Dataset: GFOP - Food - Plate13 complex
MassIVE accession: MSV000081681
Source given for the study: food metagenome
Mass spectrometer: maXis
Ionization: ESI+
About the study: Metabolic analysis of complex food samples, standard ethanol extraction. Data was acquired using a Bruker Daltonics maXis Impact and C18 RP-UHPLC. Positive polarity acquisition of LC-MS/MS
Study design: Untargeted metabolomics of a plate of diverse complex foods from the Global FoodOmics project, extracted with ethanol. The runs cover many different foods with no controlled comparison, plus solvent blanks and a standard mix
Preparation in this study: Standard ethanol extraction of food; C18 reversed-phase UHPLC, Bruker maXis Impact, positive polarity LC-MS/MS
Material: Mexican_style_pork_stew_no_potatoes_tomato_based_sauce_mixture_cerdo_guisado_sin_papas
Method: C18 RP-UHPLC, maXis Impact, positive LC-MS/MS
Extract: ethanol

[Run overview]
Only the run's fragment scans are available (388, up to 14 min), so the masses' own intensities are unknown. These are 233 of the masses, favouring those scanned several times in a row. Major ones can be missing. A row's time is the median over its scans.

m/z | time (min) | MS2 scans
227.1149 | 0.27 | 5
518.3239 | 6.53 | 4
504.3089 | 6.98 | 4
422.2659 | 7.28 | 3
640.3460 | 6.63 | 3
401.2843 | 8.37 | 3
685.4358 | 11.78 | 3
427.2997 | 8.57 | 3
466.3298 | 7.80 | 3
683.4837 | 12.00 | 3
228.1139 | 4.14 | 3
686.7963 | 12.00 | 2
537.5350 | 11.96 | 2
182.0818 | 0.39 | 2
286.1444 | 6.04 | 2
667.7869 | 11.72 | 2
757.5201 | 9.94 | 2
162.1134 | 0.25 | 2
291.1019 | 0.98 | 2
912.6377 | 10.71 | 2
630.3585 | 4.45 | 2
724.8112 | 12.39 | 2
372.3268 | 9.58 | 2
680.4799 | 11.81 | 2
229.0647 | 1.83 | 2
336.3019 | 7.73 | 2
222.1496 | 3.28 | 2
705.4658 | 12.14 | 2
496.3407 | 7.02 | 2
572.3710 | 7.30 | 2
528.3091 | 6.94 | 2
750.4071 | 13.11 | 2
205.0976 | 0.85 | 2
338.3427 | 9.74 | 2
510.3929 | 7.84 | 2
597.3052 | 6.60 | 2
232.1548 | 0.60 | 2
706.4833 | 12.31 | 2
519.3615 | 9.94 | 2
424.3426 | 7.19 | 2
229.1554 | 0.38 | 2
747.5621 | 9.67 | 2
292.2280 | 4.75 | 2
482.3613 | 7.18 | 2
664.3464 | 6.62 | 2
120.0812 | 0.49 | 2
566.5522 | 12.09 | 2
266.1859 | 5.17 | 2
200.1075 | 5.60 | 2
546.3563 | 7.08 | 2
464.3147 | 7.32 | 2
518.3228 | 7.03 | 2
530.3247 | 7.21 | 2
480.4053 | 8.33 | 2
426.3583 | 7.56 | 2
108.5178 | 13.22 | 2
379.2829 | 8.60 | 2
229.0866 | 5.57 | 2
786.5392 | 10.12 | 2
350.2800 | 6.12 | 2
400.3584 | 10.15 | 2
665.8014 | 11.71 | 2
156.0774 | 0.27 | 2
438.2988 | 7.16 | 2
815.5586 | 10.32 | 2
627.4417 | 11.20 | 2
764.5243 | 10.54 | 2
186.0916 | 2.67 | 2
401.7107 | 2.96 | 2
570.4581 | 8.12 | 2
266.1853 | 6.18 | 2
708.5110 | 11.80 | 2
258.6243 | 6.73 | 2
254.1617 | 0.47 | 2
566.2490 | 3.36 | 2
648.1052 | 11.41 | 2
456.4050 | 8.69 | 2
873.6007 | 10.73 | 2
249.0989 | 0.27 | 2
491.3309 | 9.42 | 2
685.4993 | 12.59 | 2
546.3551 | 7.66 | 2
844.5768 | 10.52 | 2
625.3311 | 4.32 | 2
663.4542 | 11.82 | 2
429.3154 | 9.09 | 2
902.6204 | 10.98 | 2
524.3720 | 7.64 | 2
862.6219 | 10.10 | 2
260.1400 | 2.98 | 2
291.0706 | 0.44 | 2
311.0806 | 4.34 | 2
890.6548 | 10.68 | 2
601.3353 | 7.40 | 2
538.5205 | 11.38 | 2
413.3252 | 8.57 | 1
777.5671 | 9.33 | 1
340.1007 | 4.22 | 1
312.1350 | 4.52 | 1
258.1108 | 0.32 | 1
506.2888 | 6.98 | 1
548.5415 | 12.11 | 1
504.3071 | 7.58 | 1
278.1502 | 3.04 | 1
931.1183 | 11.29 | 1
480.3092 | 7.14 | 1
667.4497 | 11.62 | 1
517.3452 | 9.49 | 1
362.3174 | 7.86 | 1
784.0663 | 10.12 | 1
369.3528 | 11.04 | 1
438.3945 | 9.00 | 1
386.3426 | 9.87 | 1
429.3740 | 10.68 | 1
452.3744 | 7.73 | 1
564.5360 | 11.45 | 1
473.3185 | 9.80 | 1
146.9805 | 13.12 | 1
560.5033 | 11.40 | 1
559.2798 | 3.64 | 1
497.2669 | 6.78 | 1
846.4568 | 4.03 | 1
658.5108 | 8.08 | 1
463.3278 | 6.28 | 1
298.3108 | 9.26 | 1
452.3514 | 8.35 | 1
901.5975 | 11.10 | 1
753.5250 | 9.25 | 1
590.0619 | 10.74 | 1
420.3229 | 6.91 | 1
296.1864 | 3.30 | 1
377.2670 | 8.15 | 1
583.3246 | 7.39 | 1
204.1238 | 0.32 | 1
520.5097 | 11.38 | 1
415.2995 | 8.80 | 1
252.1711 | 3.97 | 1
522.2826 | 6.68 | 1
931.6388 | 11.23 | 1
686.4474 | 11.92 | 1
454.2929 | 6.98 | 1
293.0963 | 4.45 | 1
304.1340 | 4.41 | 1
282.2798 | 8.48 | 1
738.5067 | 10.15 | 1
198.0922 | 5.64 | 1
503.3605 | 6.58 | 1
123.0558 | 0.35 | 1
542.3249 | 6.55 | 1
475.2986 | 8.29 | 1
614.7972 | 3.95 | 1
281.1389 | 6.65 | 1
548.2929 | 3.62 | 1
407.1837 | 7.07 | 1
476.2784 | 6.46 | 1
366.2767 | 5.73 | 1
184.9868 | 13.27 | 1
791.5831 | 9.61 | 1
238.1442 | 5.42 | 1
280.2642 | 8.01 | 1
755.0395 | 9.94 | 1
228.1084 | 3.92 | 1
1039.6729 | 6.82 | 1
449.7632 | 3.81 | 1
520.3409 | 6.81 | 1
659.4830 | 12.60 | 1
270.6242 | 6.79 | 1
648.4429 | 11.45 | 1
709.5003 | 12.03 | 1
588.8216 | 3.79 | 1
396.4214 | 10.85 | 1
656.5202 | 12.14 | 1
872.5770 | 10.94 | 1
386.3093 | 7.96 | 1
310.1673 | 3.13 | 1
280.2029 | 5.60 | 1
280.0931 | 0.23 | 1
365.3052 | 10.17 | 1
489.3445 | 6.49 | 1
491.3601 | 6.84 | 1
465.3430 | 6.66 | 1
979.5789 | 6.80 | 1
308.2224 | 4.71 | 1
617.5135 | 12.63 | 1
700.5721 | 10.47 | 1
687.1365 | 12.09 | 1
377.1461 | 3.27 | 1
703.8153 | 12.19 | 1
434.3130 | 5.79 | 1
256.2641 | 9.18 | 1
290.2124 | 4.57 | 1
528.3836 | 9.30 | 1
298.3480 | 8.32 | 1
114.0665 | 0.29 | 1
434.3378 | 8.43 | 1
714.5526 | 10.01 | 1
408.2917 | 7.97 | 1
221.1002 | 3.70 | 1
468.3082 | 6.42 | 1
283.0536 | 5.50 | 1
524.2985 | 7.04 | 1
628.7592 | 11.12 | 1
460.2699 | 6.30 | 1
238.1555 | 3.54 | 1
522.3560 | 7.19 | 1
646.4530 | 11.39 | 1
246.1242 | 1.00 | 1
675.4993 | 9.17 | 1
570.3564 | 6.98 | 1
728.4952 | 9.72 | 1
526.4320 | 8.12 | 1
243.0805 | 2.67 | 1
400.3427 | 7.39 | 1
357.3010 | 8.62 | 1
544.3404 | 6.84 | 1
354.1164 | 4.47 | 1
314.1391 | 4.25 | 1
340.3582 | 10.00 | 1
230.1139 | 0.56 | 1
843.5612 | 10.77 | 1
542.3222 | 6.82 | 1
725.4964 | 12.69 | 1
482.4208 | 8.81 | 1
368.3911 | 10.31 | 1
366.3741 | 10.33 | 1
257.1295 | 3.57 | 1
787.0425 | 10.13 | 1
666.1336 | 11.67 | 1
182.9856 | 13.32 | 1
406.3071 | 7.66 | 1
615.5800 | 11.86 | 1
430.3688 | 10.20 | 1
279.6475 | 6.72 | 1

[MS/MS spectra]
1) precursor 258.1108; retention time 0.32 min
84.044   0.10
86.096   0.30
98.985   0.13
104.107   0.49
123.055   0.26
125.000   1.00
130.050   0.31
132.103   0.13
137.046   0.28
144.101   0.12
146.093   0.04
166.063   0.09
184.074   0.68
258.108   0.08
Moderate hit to Glycero-3-phosphocholine, C[N+](C)(C)CCOP(=O)([O-])OCC(O)CO; C8H20NO6P as [M+H]+. The formula is firmer than the structure. The spectrum does not separate it from LPE O-3:0 (CCCOCC(O)COP(=O)(O)OCCN). Class: Lipids and lipid-like molecules > Glycerophospholipids.
Fragment ions: m/z 86.096 C5H12N+ (loss of C3H9O6P); m/z 98.985 H4O4P+ (loss of C8H17NO2); m/z 104.107 C5H14NO+ (loss of C3H7O5P); m/z 125.000 C2H6O4P+ (loss of C6H15NO2); m/z 166.063 C5H13NO3P+ (loss of C3H8O3); m/z 184.074 C5H15NO4P+ (loss of C3H6O2); m/z 258.108 C8H21NO6P+ precursor

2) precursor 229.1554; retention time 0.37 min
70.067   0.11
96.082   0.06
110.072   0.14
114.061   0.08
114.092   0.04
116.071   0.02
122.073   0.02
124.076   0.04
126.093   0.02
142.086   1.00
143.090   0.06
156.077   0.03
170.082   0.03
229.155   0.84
[M]+ of C11H21N2O3, probably Tmap, CC(C(=O)N1CCCC1C(=O)[O-])[N+](C)(C)C.
Structure candidates for C11H20N2O3 [M]+, most likely first: 0.77 Tmap, CC(C(=O)N1CCCC1C(=O)[O-])[N+](C)(C)C; 0.23 none of these
Fragment ions: m/z 96.082 C6H10N+ (loss of C5H11NO3); m/z 124.076 C7H10NO+ (loss of C4H11NO2); m/z 142.086 C7H12NO2+ (loss of C4H9NO); m/z 229.155 C11H21N2O3+ precursor

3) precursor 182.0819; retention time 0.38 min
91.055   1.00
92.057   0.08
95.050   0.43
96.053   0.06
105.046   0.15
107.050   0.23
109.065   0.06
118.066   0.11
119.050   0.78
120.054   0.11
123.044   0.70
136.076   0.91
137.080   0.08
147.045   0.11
Level 2: Tyrosine | C9H11NO3 | [M+H]+ | NC(Cc1ccc(O)cc1)C(=O)O. Belongs to Carboxylic acids and derivatives.
Fragment ions: m/z 91.055 C7H7+ benzyl/tropylium; m/z 95.050 C6H7O+ from *c1ccc(O)cc1; m/z 107.050 C7H7O+ hydroxybenzyl; m/z 109.065 C7H9O+ from *Cc1ccc(O)cc1; m/z 118.066 C8H8N+ (loss of CH2O2 + H2O); m/z 119.050 C8H7O+ (loss of CH5NO2); m/z 123.044 C7H7O2+ (loss of C2H5NO); m/z 136.076 C8H10NO+ tyrosine immonium; m/z 147.045 C9H7O2+ (loss of H2O + NH3)

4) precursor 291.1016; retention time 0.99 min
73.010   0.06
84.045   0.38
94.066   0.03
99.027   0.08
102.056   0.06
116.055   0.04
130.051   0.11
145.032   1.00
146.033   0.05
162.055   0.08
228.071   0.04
Tentatively CC=CSCC(NC(=O)CCC(N)C(=O)O)C(=O)O (C11H18N2O5S, [M+H]+). Likely class: Carboxylic acids and derivatives.
Structure candidates for C11H18N2O5S [M+H]+, most likely first: 0.64 CC=CSCC(NC(=O)CCC(N)C(=O)O)C(=O)O; 0.36 none of these
Fragment ions: m/z 73.010 C3H5S+; m/z 84.045 C4H6NO+; m/z 99.027 C5H7S+ (loss of C6H12N2O5); m/z 102.056 C4H8NO2+ (loss of C7H11NO3S); m/z 130.051 C5H8NO3+ (loss of C6H11NO2S); m/z 145.032 C6H9O2S+ (loss of C5H10N2O3); m/z 162.055 C9H8NO2+; m/z 228.071 C10H14NO3S+ (loss of CH5NO2)

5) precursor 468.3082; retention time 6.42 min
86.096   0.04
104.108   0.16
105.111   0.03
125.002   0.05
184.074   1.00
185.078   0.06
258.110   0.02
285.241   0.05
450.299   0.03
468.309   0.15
[M+H]+ of LPC 14:0, C22H46NO7P (rule-based lipid annotation).
Fragment ions: m/z 104.108 C5H14NO+; m/z 184.074 C5H15NO4P+; m/z 468.309 C22H47NO7P+ precursor

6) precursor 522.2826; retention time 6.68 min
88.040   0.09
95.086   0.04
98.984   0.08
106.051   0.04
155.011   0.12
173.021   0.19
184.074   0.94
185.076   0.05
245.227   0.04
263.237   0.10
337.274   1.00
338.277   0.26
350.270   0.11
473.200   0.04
Tentatively the lipid LPS 18:2 (C24H44NO9P, [M+H]+).
Fragment ions: m/z 88.040 C3H6NO2+; m/z 95.086 C7H11+; m/z 98.984 H4O4P+; m/z 155.011 C3H8O5P+; m/z 173.021 C3H10O6P+; m/z 184.074 C5H15NO4P+; m/z 263.237 C18H31O+; m/z 337.274 C21H37O3+ (loss of C3H8NO6P); m/z 350.270 C21H36NO3+ (loss of C3H9O6P)

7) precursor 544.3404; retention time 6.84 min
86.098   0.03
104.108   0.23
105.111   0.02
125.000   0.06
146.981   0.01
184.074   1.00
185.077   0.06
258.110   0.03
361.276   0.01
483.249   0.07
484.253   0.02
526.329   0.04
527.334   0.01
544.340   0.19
LPC 20:4, C28H50NO7P, [M+H]+; lysophosphatidylcholine by its class-specific fragments.
Fragment ions: m/z 104.108 C5H14NO+; m/z 125.000 C2H6O4P+; m/z 184.074 C5H15NO4P+; m/z 544.340 C28H51NO7P+ precursor

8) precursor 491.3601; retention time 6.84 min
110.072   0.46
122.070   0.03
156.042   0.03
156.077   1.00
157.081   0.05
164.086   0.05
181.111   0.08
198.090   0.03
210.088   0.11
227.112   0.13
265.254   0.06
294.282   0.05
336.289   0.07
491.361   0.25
Tentatively the lipid FA 18:1 amide of carnosine (C27H46N4O4, [M+H]+).
Fragment ions: m/z 110.072 C5H8N3+; m/z 156.077 C6H10N3O2+; m/z 210.088 C9H12N3O3+; m/z 265.254 C18H33O+; m/z 336.289 C16H38N3O4+ (loss of C11H9N); m/z 491.361 C27H47N4O4+ precursor

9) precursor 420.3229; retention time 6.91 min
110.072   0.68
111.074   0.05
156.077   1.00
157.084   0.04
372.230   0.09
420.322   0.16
Tentatively the lipid FA 18:1 amide of histidine (C24H41N3O3, [M+H]+).
Fragment ions: m/z 110.072 C5H8N3+; m/z 156.077 C6H10N3O2+; m/z 420.322 C24H42N3O3+ precursor

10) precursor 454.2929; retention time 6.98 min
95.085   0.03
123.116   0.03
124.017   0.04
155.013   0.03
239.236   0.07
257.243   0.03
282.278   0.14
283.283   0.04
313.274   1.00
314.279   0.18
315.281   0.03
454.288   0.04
lysophosphatidylethanolamine; LPE 16:0; C21H44NO7P; [M+H]+.
Fragment ions: m/z 124.017 C2H7NO3P+; m/z 313.274 C19H37O3+ (loss of C2H8NO4P)

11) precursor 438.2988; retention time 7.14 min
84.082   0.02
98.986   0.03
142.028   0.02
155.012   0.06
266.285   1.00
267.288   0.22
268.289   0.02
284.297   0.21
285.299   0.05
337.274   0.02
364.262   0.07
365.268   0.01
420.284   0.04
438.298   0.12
[M+H]+ of LPE O-16:1, C21H44NO6P; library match, given at the level the spectrum supports. (ether lysophosphatidylethanolamine).
Fragment ions: m/z 84.082 C5H10N+; m/z 266.285 C18H36N+ (loss of C3H9O6P); m/z 284.297 C18H38NO+ (loss of C3H7O5P); m/z 364.262 C18H39NO4P+ (loss of C3H6O2); m/z 438.298 C21H45NO6P+ precursor

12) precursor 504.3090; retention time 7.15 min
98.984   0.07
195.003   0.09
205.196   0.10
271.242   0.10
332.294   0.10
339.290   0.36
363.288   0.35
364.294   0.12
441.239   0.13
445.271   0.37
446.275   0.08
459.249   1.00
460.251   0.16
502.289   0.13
Level 3: LPE 20:3 | C25H46NO7P | [M+H]+.
Fragment ions: m/z 98.984 H4O4P+; m/z 205.196 C15H25+; m/z 271.242 C20H31+; m/z 332.294 C22H38NO+ (loss of C3H9O6P); m/z 339.290 C21H39O3+ (loss of C4H8NO4P); m/z 441.239 C23H38O6P+; m/z 445.271 C23H42O6P+ (loss of C2H5NO)

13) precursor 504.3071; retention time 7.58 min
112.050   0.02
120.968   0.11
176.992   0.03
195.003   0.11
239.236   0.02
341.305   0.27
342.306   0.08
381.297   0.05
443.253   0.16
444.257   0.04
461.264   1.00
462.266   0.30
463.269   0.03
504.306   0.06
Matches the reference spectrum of LPE 18:0: C23H48NO7P, ion [M+Na]+. The spectrum gives chain length, not branching or attachment site. Compound class: lysophosphatidylethanolamine.
Fragment ions: m/z 120.968 C2H2O4P+; m/z 176.992 C3H7NaO5P+; m/z 195.003 C3H9NaO6P+; m/z 341.305 C21H41O3+ (loss of C2H7NNaO4P); m/z 443.253 C21H41NaO6P+ (loss of C2H7NO); m/z 461.264 C21H43NaO7P+ (loss of C2H5N); m/z 504.306 C23H48NNaO7P+ precursor

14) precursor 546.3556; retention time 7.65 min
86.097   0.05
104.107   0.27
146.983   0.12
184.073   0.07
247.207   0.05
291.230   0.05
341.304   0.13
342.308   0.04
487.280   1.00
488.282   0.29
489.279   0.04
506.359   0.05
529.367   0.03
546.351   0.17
Tentative: LPC 18:0 (C26H54NO7P, [M+Na]+). Compound class: lysophosphatidylcholine.
Fragment ions: m/z 86.097 C5H12N+; m/z 104.107 C5H14NO+; m/z 146.983 C2H5NaO4P+; m/z 487.280 C23H45NaO7P+ (loss of C3H9N); m/z 546.351 C26H54NNaO7P+ precursor

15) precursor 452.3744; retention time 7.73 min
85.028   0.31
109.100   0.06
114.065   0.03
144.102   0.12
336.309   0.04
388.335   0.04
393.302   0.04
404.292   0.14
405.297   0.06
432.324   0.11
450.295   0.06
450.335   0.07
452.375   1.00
CAR 20:2, C27H49NO4, [M+H]+; acylcarnitine by its class-specific fragments.
Fragment ions: m/z 85.028 C4H5O2+; m/z 144.102 C7H14NO2+; m/z 388.335 C26H44O2+•; m/z 393.302 C24H41O4+ (loss of C3H9N); m/z 452.375 C27H50NO4+ precursor

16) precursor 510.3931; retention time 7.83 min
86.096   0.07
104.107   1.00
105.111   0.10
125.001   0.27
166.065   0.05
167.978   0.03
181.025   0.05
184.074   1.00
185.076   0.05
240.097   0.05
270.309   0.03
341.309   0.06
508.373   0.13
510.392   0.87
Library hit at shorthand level: LPC O-18:0 | C26H56NO6P | [M+H]+. Class: ether lysophosphatidylcholine.
Fragment ions: m/z 104.107 C5H14NO+; m/z 125.001 C2H6O4P+; m/z 184.074 C5H15NO4P+; m/z 510.392 C26H57NO6P+ precursor

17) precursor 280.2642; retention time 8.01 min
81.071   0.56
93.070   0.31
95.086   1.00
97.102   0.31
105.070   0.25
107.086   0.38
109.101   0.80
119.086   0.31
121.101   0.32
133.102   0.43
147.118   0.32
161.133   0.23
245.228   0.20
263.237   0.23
Tentatively the lipid FA 18:2 amide (C18H33NO, [M+H]+).
Fragment ions: m/z 81.071 C6H9+ (loss of C12H25NO); m/z 93.070 C7H9+ (loss of C11H25NO); m/z 95.086 C7H11+ (loss of C11H23NO); m/z 97.102 C7H13+ (loss of C11H21NO); m/z 105.070 C8H9+; m/z 107.086 C8H11+ (loss of C10H23NO); m/z 109.101 C8H13+ (loss of C10H21NO); m/z 119.086 C9H11+; m/z 121.101 C9H13+ (loss of C9H21NO); m/z 133.102 C10H13+; m/z 147.118 C11H15+; m/z 245.228 C18H29+ (loss of H2O + NH3); m/z 263.237 C18H31O+ (loss of NH3)

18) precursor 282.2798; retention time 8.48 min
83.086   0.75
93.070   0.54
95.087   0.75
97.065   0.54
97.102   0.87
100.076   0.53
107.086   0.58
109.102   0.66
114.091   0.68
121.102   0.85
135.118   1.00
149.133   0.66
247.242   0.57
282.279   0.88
Tentatively the lipid FA 18:1 amide (C18H35NO, [M+H]+).
Fragment ions: m/z 83.086 C6H11+ (loss of C12H25NO); m/z 93.070 C7H9+; m/z 95.087 C7H11+ (loss of C11H25NO); m/z 97.065 C6H9O+ (loss of C12H27N); m/z 97.102 C7H13+ (loss of C11H23NO); m/z 100.076 C5H10NO+ (loss of C13H26); m/z 107.086 C8H11+; m/z 109.102 C8H13+ (loss of C10H23NO); m/z 114.091 C6H12NO+ (loss of C12H24); m/z 121.102 C9H13+; m/z 135.118 C10H15+; m/z 149.133 C11H17+; m/z 247.242 C18H31+ (loss of H2O + NH3); m/z 282.279 C18H36NO+ precursor

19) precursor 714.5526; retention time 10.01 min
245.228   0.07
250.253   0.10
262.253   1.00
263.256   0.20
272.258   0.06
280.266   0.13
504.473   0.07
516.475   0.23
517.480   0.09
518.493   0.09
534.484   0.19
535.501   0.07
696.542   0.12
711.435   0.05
Tentatively the lipid HexCer 34:2;O3 (C40H75NO9, [M+H]+).
Fragment ions: m/z 245.228 C18H29+; m/z 250.253 C17H32N+; m/z 262.253 C18H32N+; m/z 272.258 C16H34NO2+; m/z 280.266 C18H34NO+; m/z 518.493 C34H64NO2+ (loss of C6H12O7); m/z 696.542 C40H74NO8+ (loss of H2O)

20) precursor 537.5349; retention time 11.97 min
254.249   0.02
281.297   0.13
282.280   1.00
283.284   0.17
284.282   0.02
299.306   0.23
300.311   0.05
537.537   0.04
[M+H]+ of C34H68N2O2; a weak lead is N-[2-(hexadecanoylamino)ethyl]hexadecanamide, CCCCCCCCCCCCCCCC(=O)NCCNC(=O)CCCCCCCCCCCCCCC or something close to it. Likely class: Fatty Acyls.
Fragment ions: m/z 281.297 C18H37N2+; m/z 282.280 C18H36NO+; m/z 299.306 C18H39N2O+; m/z 537.537 C34H69N2O2+ precursor

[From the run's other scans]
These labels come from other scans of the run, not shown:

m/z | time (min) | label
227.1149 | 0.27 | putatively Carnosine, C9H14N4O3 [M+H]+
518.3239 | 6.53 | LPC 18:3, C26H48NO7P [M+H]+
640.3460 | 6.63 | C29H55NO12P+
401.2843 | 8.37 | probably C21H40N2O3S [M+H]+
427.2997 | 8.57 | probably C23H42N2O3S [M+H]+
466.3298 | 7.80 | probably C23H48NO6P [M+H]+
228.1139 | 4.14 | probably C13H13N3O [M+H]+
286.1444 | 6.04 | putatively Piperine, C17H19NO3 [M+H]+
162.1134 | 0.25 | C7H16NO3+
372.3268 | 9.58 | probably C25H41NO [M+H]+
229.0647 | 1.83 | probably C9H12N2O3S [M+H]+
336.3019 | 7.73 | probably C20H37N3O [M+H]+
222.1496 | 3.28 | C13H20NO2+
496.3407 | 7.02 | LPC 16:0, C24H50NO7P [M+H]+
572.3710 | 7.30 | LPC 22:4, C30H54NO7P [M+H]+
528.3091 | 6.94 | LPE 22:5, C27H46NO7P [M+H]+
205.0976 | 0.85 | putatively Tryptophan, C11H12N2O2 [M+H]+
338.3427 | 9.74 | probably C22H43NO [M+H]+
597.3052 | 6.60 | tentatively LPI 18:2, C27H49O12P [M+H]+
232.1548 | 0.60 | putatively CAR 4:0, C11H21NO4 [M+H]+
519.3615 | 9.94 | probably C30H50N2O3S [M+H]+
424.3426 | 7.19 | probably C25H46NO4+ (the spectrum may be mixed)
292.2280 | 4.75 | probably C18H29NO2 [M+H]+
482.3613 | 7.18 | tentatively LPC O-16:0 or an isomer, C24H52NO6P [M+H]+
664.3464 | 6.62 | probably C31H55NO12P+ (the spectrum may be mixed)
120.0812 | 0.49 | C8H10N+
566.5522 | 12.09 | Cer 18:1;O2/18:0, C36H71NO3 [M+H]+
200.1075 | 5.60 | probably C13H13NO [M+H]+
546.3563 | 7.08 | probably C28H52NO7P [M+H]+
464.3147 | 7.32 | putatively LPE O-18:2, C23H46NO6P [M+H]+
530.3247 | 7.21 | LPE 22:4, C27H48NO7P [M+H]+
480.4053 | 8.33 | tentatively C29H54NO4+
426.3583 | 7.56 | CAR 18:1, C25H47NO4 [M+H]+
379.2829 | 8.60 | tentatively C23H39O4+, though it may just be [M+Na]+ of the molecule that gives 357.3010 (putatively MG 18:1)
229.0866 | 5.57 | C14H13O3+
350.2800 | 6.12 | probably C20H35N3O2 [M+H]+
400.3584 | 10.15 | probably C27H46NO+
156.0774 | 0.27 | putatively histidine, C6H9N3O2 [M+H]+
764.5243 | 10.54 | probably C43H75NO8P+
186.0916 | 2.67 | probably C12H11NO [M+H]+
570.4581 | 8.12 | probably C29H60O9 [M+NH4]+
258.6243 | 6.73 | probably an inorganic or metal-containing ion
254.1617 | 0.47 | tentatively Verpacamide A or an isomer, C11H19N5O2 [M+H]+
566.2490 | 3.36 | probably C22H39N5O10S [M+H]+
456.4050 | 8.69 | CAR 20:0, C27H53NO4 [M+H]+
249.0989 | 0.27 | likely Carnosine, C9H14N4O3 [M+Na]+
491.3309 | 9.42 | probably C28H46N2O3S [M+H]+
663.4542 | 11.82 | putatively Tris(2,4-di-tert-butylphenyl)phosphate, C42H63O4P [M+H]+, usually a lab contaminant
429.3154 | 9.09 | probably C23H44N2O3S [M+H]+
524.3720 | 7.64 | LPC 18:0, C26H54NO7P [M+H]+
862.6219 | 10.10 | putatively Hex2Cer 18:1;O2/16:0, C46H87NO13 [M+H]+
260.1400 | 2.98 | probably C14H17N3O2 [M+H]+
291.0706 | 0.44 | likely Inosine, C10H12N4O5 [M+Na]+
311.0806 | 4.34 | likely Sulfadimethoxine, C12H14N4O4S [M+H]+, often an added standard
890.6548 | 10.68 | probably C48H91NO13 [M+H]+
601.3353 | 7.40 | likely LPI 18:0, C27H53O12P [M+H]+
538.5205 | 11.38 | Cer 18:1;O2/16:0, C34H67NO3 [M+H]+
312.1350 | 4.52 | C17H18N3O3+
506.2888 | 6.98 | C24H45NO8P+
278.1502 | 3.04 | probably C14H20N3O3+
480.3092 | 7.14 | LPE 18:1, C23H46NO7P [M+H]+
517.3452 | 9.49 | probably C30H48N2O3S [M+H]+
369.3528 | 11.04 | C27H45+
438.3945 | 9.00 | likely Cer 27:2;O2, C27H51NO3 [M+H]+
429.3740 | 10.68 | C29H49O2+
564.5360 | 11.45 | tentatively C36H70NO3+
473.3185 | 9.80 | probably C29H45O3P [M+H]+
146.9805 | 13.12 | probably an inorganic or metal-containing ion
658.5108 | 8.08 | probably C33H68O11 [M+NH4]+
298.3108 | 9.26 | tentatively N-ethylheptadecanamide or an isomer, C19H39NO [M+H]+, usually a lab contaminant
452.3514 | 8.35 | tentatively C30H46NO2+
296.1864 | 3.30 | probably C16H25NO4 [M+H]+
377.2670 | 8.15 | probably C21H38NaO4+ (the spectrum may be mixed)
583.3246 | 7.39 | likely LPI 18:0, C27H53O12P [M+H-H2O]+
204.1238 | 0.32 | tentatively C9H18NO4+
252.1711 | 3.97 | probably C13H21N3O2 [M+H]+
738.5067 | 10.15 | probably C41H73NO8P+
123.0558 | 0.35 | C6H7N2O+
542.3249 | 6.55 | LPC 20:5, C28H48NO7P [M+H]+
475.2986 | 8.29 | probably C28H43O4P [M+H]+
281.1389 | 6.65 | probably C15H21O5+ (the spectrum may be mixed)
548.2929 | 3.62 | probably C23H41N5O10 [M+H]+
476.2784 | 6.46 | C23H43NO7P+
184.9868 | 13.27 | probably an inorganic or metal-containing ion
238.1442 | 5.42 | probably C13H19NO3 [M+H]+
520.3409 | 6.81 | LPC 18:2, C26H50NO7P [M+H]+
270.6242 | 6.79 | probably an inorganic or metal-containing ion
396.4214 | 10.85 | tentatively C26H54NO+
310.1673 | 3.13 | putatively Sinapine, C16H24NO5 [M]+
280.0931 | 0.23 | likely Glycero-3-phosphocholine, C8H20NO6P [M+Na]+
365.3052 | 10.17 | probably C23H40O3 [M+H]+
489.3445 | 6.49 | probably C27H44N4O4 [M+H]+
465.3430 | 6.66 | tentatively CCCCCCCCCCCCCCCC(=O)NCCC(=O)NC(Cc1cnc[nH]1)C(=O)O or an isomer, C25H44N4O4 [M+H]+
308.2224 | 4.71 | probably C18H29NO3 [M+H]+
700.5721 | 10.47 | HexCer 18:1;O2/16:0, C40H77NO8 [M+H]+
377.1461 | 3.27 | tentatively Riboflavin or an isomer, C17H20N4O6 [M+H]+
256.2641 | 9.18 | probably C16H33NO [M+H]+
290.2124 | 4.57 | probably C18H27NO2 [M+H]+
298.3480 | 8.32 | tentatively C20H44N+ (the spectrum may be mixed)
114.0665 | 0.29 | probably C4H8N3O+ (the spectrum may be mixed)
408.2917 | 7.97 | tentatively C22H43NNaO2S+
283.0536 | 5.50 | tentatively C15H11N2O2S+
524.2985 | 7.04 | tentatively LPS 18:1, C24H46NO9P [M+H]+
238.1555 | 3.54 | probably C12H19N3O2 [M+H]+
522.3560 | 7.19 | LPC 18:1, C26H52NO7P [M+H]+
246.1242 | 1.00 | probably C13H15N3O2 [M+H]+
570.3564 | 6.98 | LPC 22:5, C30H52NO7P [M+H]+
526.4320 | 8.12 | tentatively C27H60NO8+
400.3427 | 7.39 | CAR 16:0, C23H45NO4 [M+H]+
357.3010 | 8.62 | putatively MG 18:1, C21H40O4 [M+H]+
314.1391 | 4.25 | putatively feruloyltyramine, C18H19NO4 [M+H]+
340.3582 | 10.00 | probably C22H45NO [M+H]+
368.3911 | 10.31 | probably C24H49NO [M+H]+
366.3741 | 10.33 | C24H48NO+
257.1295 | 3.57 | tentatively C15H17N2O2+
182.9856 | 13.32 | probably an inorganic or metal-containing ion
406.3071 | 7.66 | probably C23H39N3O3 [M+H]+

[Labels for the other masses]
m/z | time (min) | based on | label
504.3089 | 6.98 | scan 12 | LPE 20:3, C25H46NO7P [M+H]+
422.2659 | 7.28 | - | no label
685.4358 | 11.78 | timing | probably [M+Na]+ of the molecule that gives 663.4542 (putatively Tris(2,4-di-tert-butylphenyl)phosphate), usually a lab contaminant
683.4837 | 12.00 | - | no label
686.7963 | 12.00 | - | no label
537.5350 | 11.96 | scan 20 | tentatively N-[2-(hexadecanoylamino)ethyl]hexadecanamide or an isomer, C34H68N2O2 [M+H]+, usually a lab contaminant
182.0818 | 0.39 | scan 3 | putatively Tyrosine, C9H11NO3 [M+H]+
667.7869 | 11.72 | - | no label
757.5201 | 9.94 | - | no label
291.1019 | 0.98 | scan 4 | tentatively CC=CSCC(NC(=O)CCC(N)C(=O)O)C(=O)O, C11H18N2O5S [M+H]+
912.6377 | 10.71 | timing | probably [M+Na]+ of the molecule that gives 890.6548 (C48H91NO13)
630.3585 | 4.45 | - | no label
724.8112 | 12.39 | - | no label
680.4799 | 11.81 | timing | probably [M+NH4]+ of the molecule that gives 663.4542 (putatively Tris(2,4-di-tert-butylphenyl)phosphate), usually a lab contaminant
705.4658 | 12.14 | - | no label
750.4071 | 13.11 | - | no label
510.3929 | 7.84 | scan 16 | putatively LPC O-18:0, C26H56NO6P [M+H]+
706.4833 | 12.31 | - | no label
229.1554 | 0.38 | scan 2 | likely Tmap, C11H21N2O3 [M]+
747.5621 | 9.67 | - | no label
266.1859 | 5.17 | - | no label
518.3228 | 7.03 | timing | probably [M+Na]+ of the molecule that gives 496.3407 (LPC 16:0)
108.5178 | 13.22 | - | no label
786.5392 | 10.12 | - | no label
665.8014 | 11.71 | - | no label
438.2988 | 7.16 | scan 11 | putatively LPE O-16:1, C21H44NO6P [M+H]+
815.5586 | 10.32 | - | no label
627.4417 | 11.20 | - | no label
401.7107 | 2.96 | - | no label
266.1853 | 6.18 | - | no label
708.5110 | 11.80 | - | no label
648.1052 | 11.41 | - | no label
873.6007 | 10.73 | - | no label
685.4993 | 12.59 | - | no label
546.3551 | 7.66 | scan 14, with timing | probably [M+Na]+ of the molecule that gives 524.3720 (LPC 18:0)
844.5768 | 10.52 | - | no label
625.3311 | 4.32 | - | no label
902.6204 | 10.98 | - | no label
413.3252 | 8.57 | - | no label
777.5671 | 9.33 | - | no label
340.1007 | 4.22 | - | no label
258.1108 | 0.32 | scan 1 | tentatively Glycero-3-phosphocholine or an isomer, C8H20NO6P [M+H]+
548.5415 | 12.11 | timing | probably [M+H-H2O]+ of the molecule that gives 566.5522 (Cer 18:1;O2/18:0)
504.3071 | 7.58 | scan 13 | putatively LPE 18:0, C23H48NO7P [M+Na]+
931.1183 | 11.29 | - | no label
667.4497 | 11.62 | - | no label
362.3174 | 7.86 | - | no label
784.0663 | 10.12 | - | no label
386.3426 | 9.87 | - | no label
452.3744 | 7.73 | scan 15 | CAR 20:2, C27H49NO4 [M+H]+
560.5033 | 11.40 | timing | probably [M+Na]+ of the molecule that gives 538.5205 (Cer 18:1;O2/16:0)
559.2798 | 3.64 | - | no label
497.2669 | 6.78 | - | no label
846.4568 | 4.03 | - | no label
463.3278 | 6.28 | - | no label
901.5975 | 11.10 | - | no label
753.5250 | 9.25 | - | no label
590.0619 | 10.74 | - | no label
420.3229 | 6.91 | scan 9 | tentatively FA 18:1 amide of histidine, C24H41N3O3 [M+H]+
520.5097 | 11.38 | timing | probably [M+H-H2O]+ of the molecule that gives 538.5205 (Cer 18:1;O2/16:0)
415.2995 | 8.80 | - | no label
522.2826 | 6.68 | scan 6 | tentatively LPS 18:2, C24H44NO9P [M+H]+
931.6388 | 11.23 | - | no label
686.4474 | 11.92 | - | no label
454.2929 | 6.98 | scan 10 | LPE 16:0, C21H44NO7P [M+H]+
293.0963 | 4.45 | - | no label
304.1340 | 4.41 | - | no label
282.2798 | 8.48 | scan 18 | tentatively FA 18:1 amide, C18H35NO [M+H]+, usually a lab contaminant
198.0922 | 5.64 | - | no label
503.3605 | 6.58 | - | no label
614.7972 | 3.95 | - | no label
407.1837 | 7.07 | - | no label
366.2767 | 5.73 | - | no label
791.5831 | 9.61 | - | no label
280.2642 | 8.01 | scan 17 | tentatively FA 18:2 amide, C18H33NO [M+H]+
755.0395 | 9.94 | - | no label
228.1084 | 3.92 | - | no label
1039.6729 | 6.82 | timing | probably [2M+H]+ of the molecule that gives 520.3409 (LPC 18:2)
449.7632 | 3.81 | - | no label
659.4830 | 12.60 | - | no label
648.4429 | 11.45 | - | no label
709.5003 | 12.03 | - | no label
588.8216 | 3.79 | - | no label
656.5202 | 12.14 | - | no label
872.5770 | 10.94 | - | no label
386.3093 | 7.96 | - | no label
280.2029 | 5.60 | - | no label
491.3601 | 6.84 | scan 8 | tentatively FA 18:1 amide of carnosine, C27H46N4O4 [M+H]+
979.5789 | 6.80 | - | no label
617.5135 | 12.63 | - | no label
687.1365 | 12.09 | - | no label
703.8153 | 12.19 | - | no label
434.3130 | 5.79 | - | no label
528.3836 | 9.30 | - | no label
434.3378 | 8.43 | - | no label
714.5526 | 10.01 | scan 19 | tentatively HexCer 34:2;O3, C40H75NO9 [M+H]+
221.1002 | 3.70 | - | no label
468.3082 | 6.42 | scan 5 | LPC 14:0, C22H46NO7P [M+H]+
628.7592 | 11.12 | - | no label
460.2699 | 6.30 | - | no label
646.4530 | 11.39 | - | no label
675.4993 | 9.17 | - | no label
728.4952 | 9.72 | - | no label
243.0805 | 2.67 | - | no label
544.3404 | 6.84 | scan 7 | LPC 20:4, C28H50NO7P [M+H]+
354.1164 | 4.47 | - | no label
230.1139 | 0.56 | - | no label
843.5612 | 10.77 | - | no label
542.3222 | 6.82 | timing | probably [M+Na]+ of the molecule that gives 520.3409 (LPC 18:2)
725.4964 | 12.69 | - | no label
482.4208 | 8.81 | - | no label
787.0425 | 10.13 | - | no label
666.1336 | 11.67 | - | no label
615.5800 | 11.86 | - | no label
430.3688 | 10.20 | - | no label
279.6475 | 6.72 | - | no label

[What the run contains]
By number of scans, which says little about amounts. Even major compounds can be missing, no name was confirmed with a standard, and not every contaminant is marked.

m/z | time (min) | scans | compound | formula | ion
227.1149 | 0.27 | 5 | putatively Carnosine | C9H14N4O3 | [M+H]+
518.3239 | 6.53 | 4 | LPC 18:3 | C26H48NO7P | [M+H]+
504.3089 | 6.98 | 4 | LPE 20:3 | C25H46NO7P | [M+H]+
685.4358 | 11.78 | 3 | putatively Tris(2,4-di-tert-butylphenyl)phosphate, usually a lab contaminant | C42H63O4P | probably [M+Na]+
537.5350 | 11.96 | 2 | tentatively N-[2-(hexadecanoylamino)ethyl]hexadecanamide or an isomer, usually a lab contaminant | C34H68N2O2 | [M+H]+
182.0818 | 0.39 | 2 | putatively Tyrosine | C9H11NO3 | [M+H]+
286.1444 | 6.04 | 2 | putatively Piperine | C17H19NO3 | [M+H]+
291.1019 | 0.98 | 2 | tentatively CC=CSCC(NC(=O)CCC(N)C(=O)O)C(=O)O | C11H18N2O5S | [M+H]+
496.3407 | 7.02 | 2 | LPC 16:0 | C24H50NO7P | [M+H]+
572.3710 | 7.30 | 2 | LPC 22:4 | C30H54NO7P | [M+H]+
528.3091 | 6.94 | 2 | LPE 22:5 | C27H46NO7P | [M+H]+
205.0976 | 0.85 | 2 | putatively Tryptophan | C11H12N2O2 | [M+H]+
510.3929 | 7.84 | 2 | putatively LPC O-18:0 | C26H56NO6P | [M+H]+
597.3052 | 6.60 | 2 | tentatively LPI 18:2 | C27H49O12P | [M+H]+
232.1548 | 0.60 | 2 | putatively CAR 4:0 | C11H21NO4 | [M+H]+
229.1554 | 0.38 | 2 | likely Tmap | C11H21N2O3 | [M]+
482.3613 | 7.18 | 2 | tentatively LPC O-16:0 or an isomer | C24H52NO6P | [M+H]+
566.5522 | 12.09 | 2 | Cer 18:1;O2/18:0 | C36H71NO3 | [M+H]+
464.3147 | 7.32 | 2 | putatively LPE O-18:2 | C23H46NO6P | [M+H]+
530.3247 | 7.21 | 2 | LPE 22:4 | C27H48NO7P | [M+H]+
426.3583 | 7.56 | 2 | CAR 18:1 | C25H47NO4 | [M+H]+
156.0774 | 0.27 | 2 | putatively histidine | C6H9N3O2 | [M+H]+
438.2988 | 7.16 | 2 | putatively LPE O-16:1 | C21H44NO6P | [M+H]+
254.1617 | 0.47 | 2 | tentatively Verpacamide A or an isomer | C11H19N5O2 | [M+H]+
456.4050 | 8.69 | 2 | CAR 20:0 | C27H53NO4 | [M+H]+
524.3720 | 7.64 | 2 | LPC 18:0 | C26H54NO7P | [M+H]+
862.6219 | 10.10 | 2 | putatively Hex2Cer 18:1;O2/16:0 | C46H87NO13 | [M+H]+
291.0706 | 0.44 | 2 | likely Inosine | C10H12N4O5 | [M+Na]+
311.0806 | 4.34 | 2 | likely Sulfadimethoxine, often an added standard | C12H14N4O4S | [M+H]+
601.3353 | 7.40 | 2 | likely LPI 18:0 | C27H53O12P | [M+H]+
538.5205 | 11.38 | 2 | Cer 18:1;O2/16:0 | C34H67NO3 | [M+H]+
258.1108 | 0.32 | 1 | tentatively Glycero-3-phosphocholine or an isomer | C8H20NO6P | [M+H]+
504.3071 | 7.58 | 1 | putatively LPE 18:0 | C23H48NO7P | [M+Na]+
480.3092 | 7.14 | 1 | LPE 18:1 | C23H46NO7P | [M+H]+
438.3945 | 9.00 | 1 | likely Cer 27:2;O2 | C27H51NO3 | [M+H]+
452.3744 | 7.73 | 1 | CAR 20:2 | C27H49NO4 | [M+H]+
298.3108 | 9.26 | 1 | tentatively N-ethylheptadecanamide or an isomer, usually a lab contaminant | C19H39NO | [M+H]+
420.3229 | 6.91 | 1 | tentatively FA 18:1 amide of histidine | C24H41N3O3 | [M+H]+
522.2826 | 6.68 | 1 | tentatively LPS 18:2 | C24H44NO9P | [M+H]+
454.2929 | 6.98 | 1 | LPE 16:0 | C21H44NO7P | [M+H]+
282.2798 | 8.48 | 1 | tentatively FA 18:1 amide, usually a lab contaminant | C18H35NO | [M+H]+
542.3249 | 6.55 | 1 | LPC 20:5 | C28H48NO7P | [M+H]+
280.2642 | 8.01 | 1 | tentatively FA 18:2 amide | C18H33NO | [M+H]+
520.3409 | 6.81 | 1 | LPC 18:2 | C26H50NO7P | [M+H]+
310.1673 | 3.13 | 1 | putatively Sinapine | C16H24NO5 | [M]+
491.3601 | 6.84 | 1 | tentatively FA 18:1 amide of carnosine | C27H46N4O4 | [M+H]+
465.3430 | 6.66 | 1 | tentatively CCCCCCCCCCCCCCCC(=O)NCCC(=O)NC(Cc1cnc[nH]1)C(=O)O or an isomer | C25H44N4O4 | [M+H]+
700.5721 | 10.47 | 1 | HexCer 18:1;O2/16:0 | C40H77NO8 | [M+H]+
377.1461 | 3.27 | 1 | tentatively Riboflavin or an isomer | C17H20N4O6 | [M+H]+
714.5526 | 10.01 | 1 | tentatively HexCer 34:2;O3 | C40H75NO9 | [M+H]+
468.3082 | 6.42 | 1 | LPC 14:0 | C22H46NO7P | [M+H]+
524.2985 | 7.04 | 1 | tentatively LPS 18:1 | C24H46NO9P | [M+H]+
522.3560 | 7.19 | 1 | LPC 18:1 | C26H52NO7P | [M+H]+
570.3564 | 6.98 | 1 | LPC 22:5 | C30H52NO7P | [M+H]+
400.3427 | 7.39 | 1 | CAR 16:0 | C23H45NO4 | [M+H]+
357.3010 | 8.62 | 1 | putatively MG 18:1 | C21H40O4 | [M+H]+
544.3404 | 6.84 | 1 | LPC 20:4 | C28H50NO7P | [M+H]+
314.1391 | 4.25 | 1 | putatively feruloyltyramine | C18H19NO4 | [M+H]+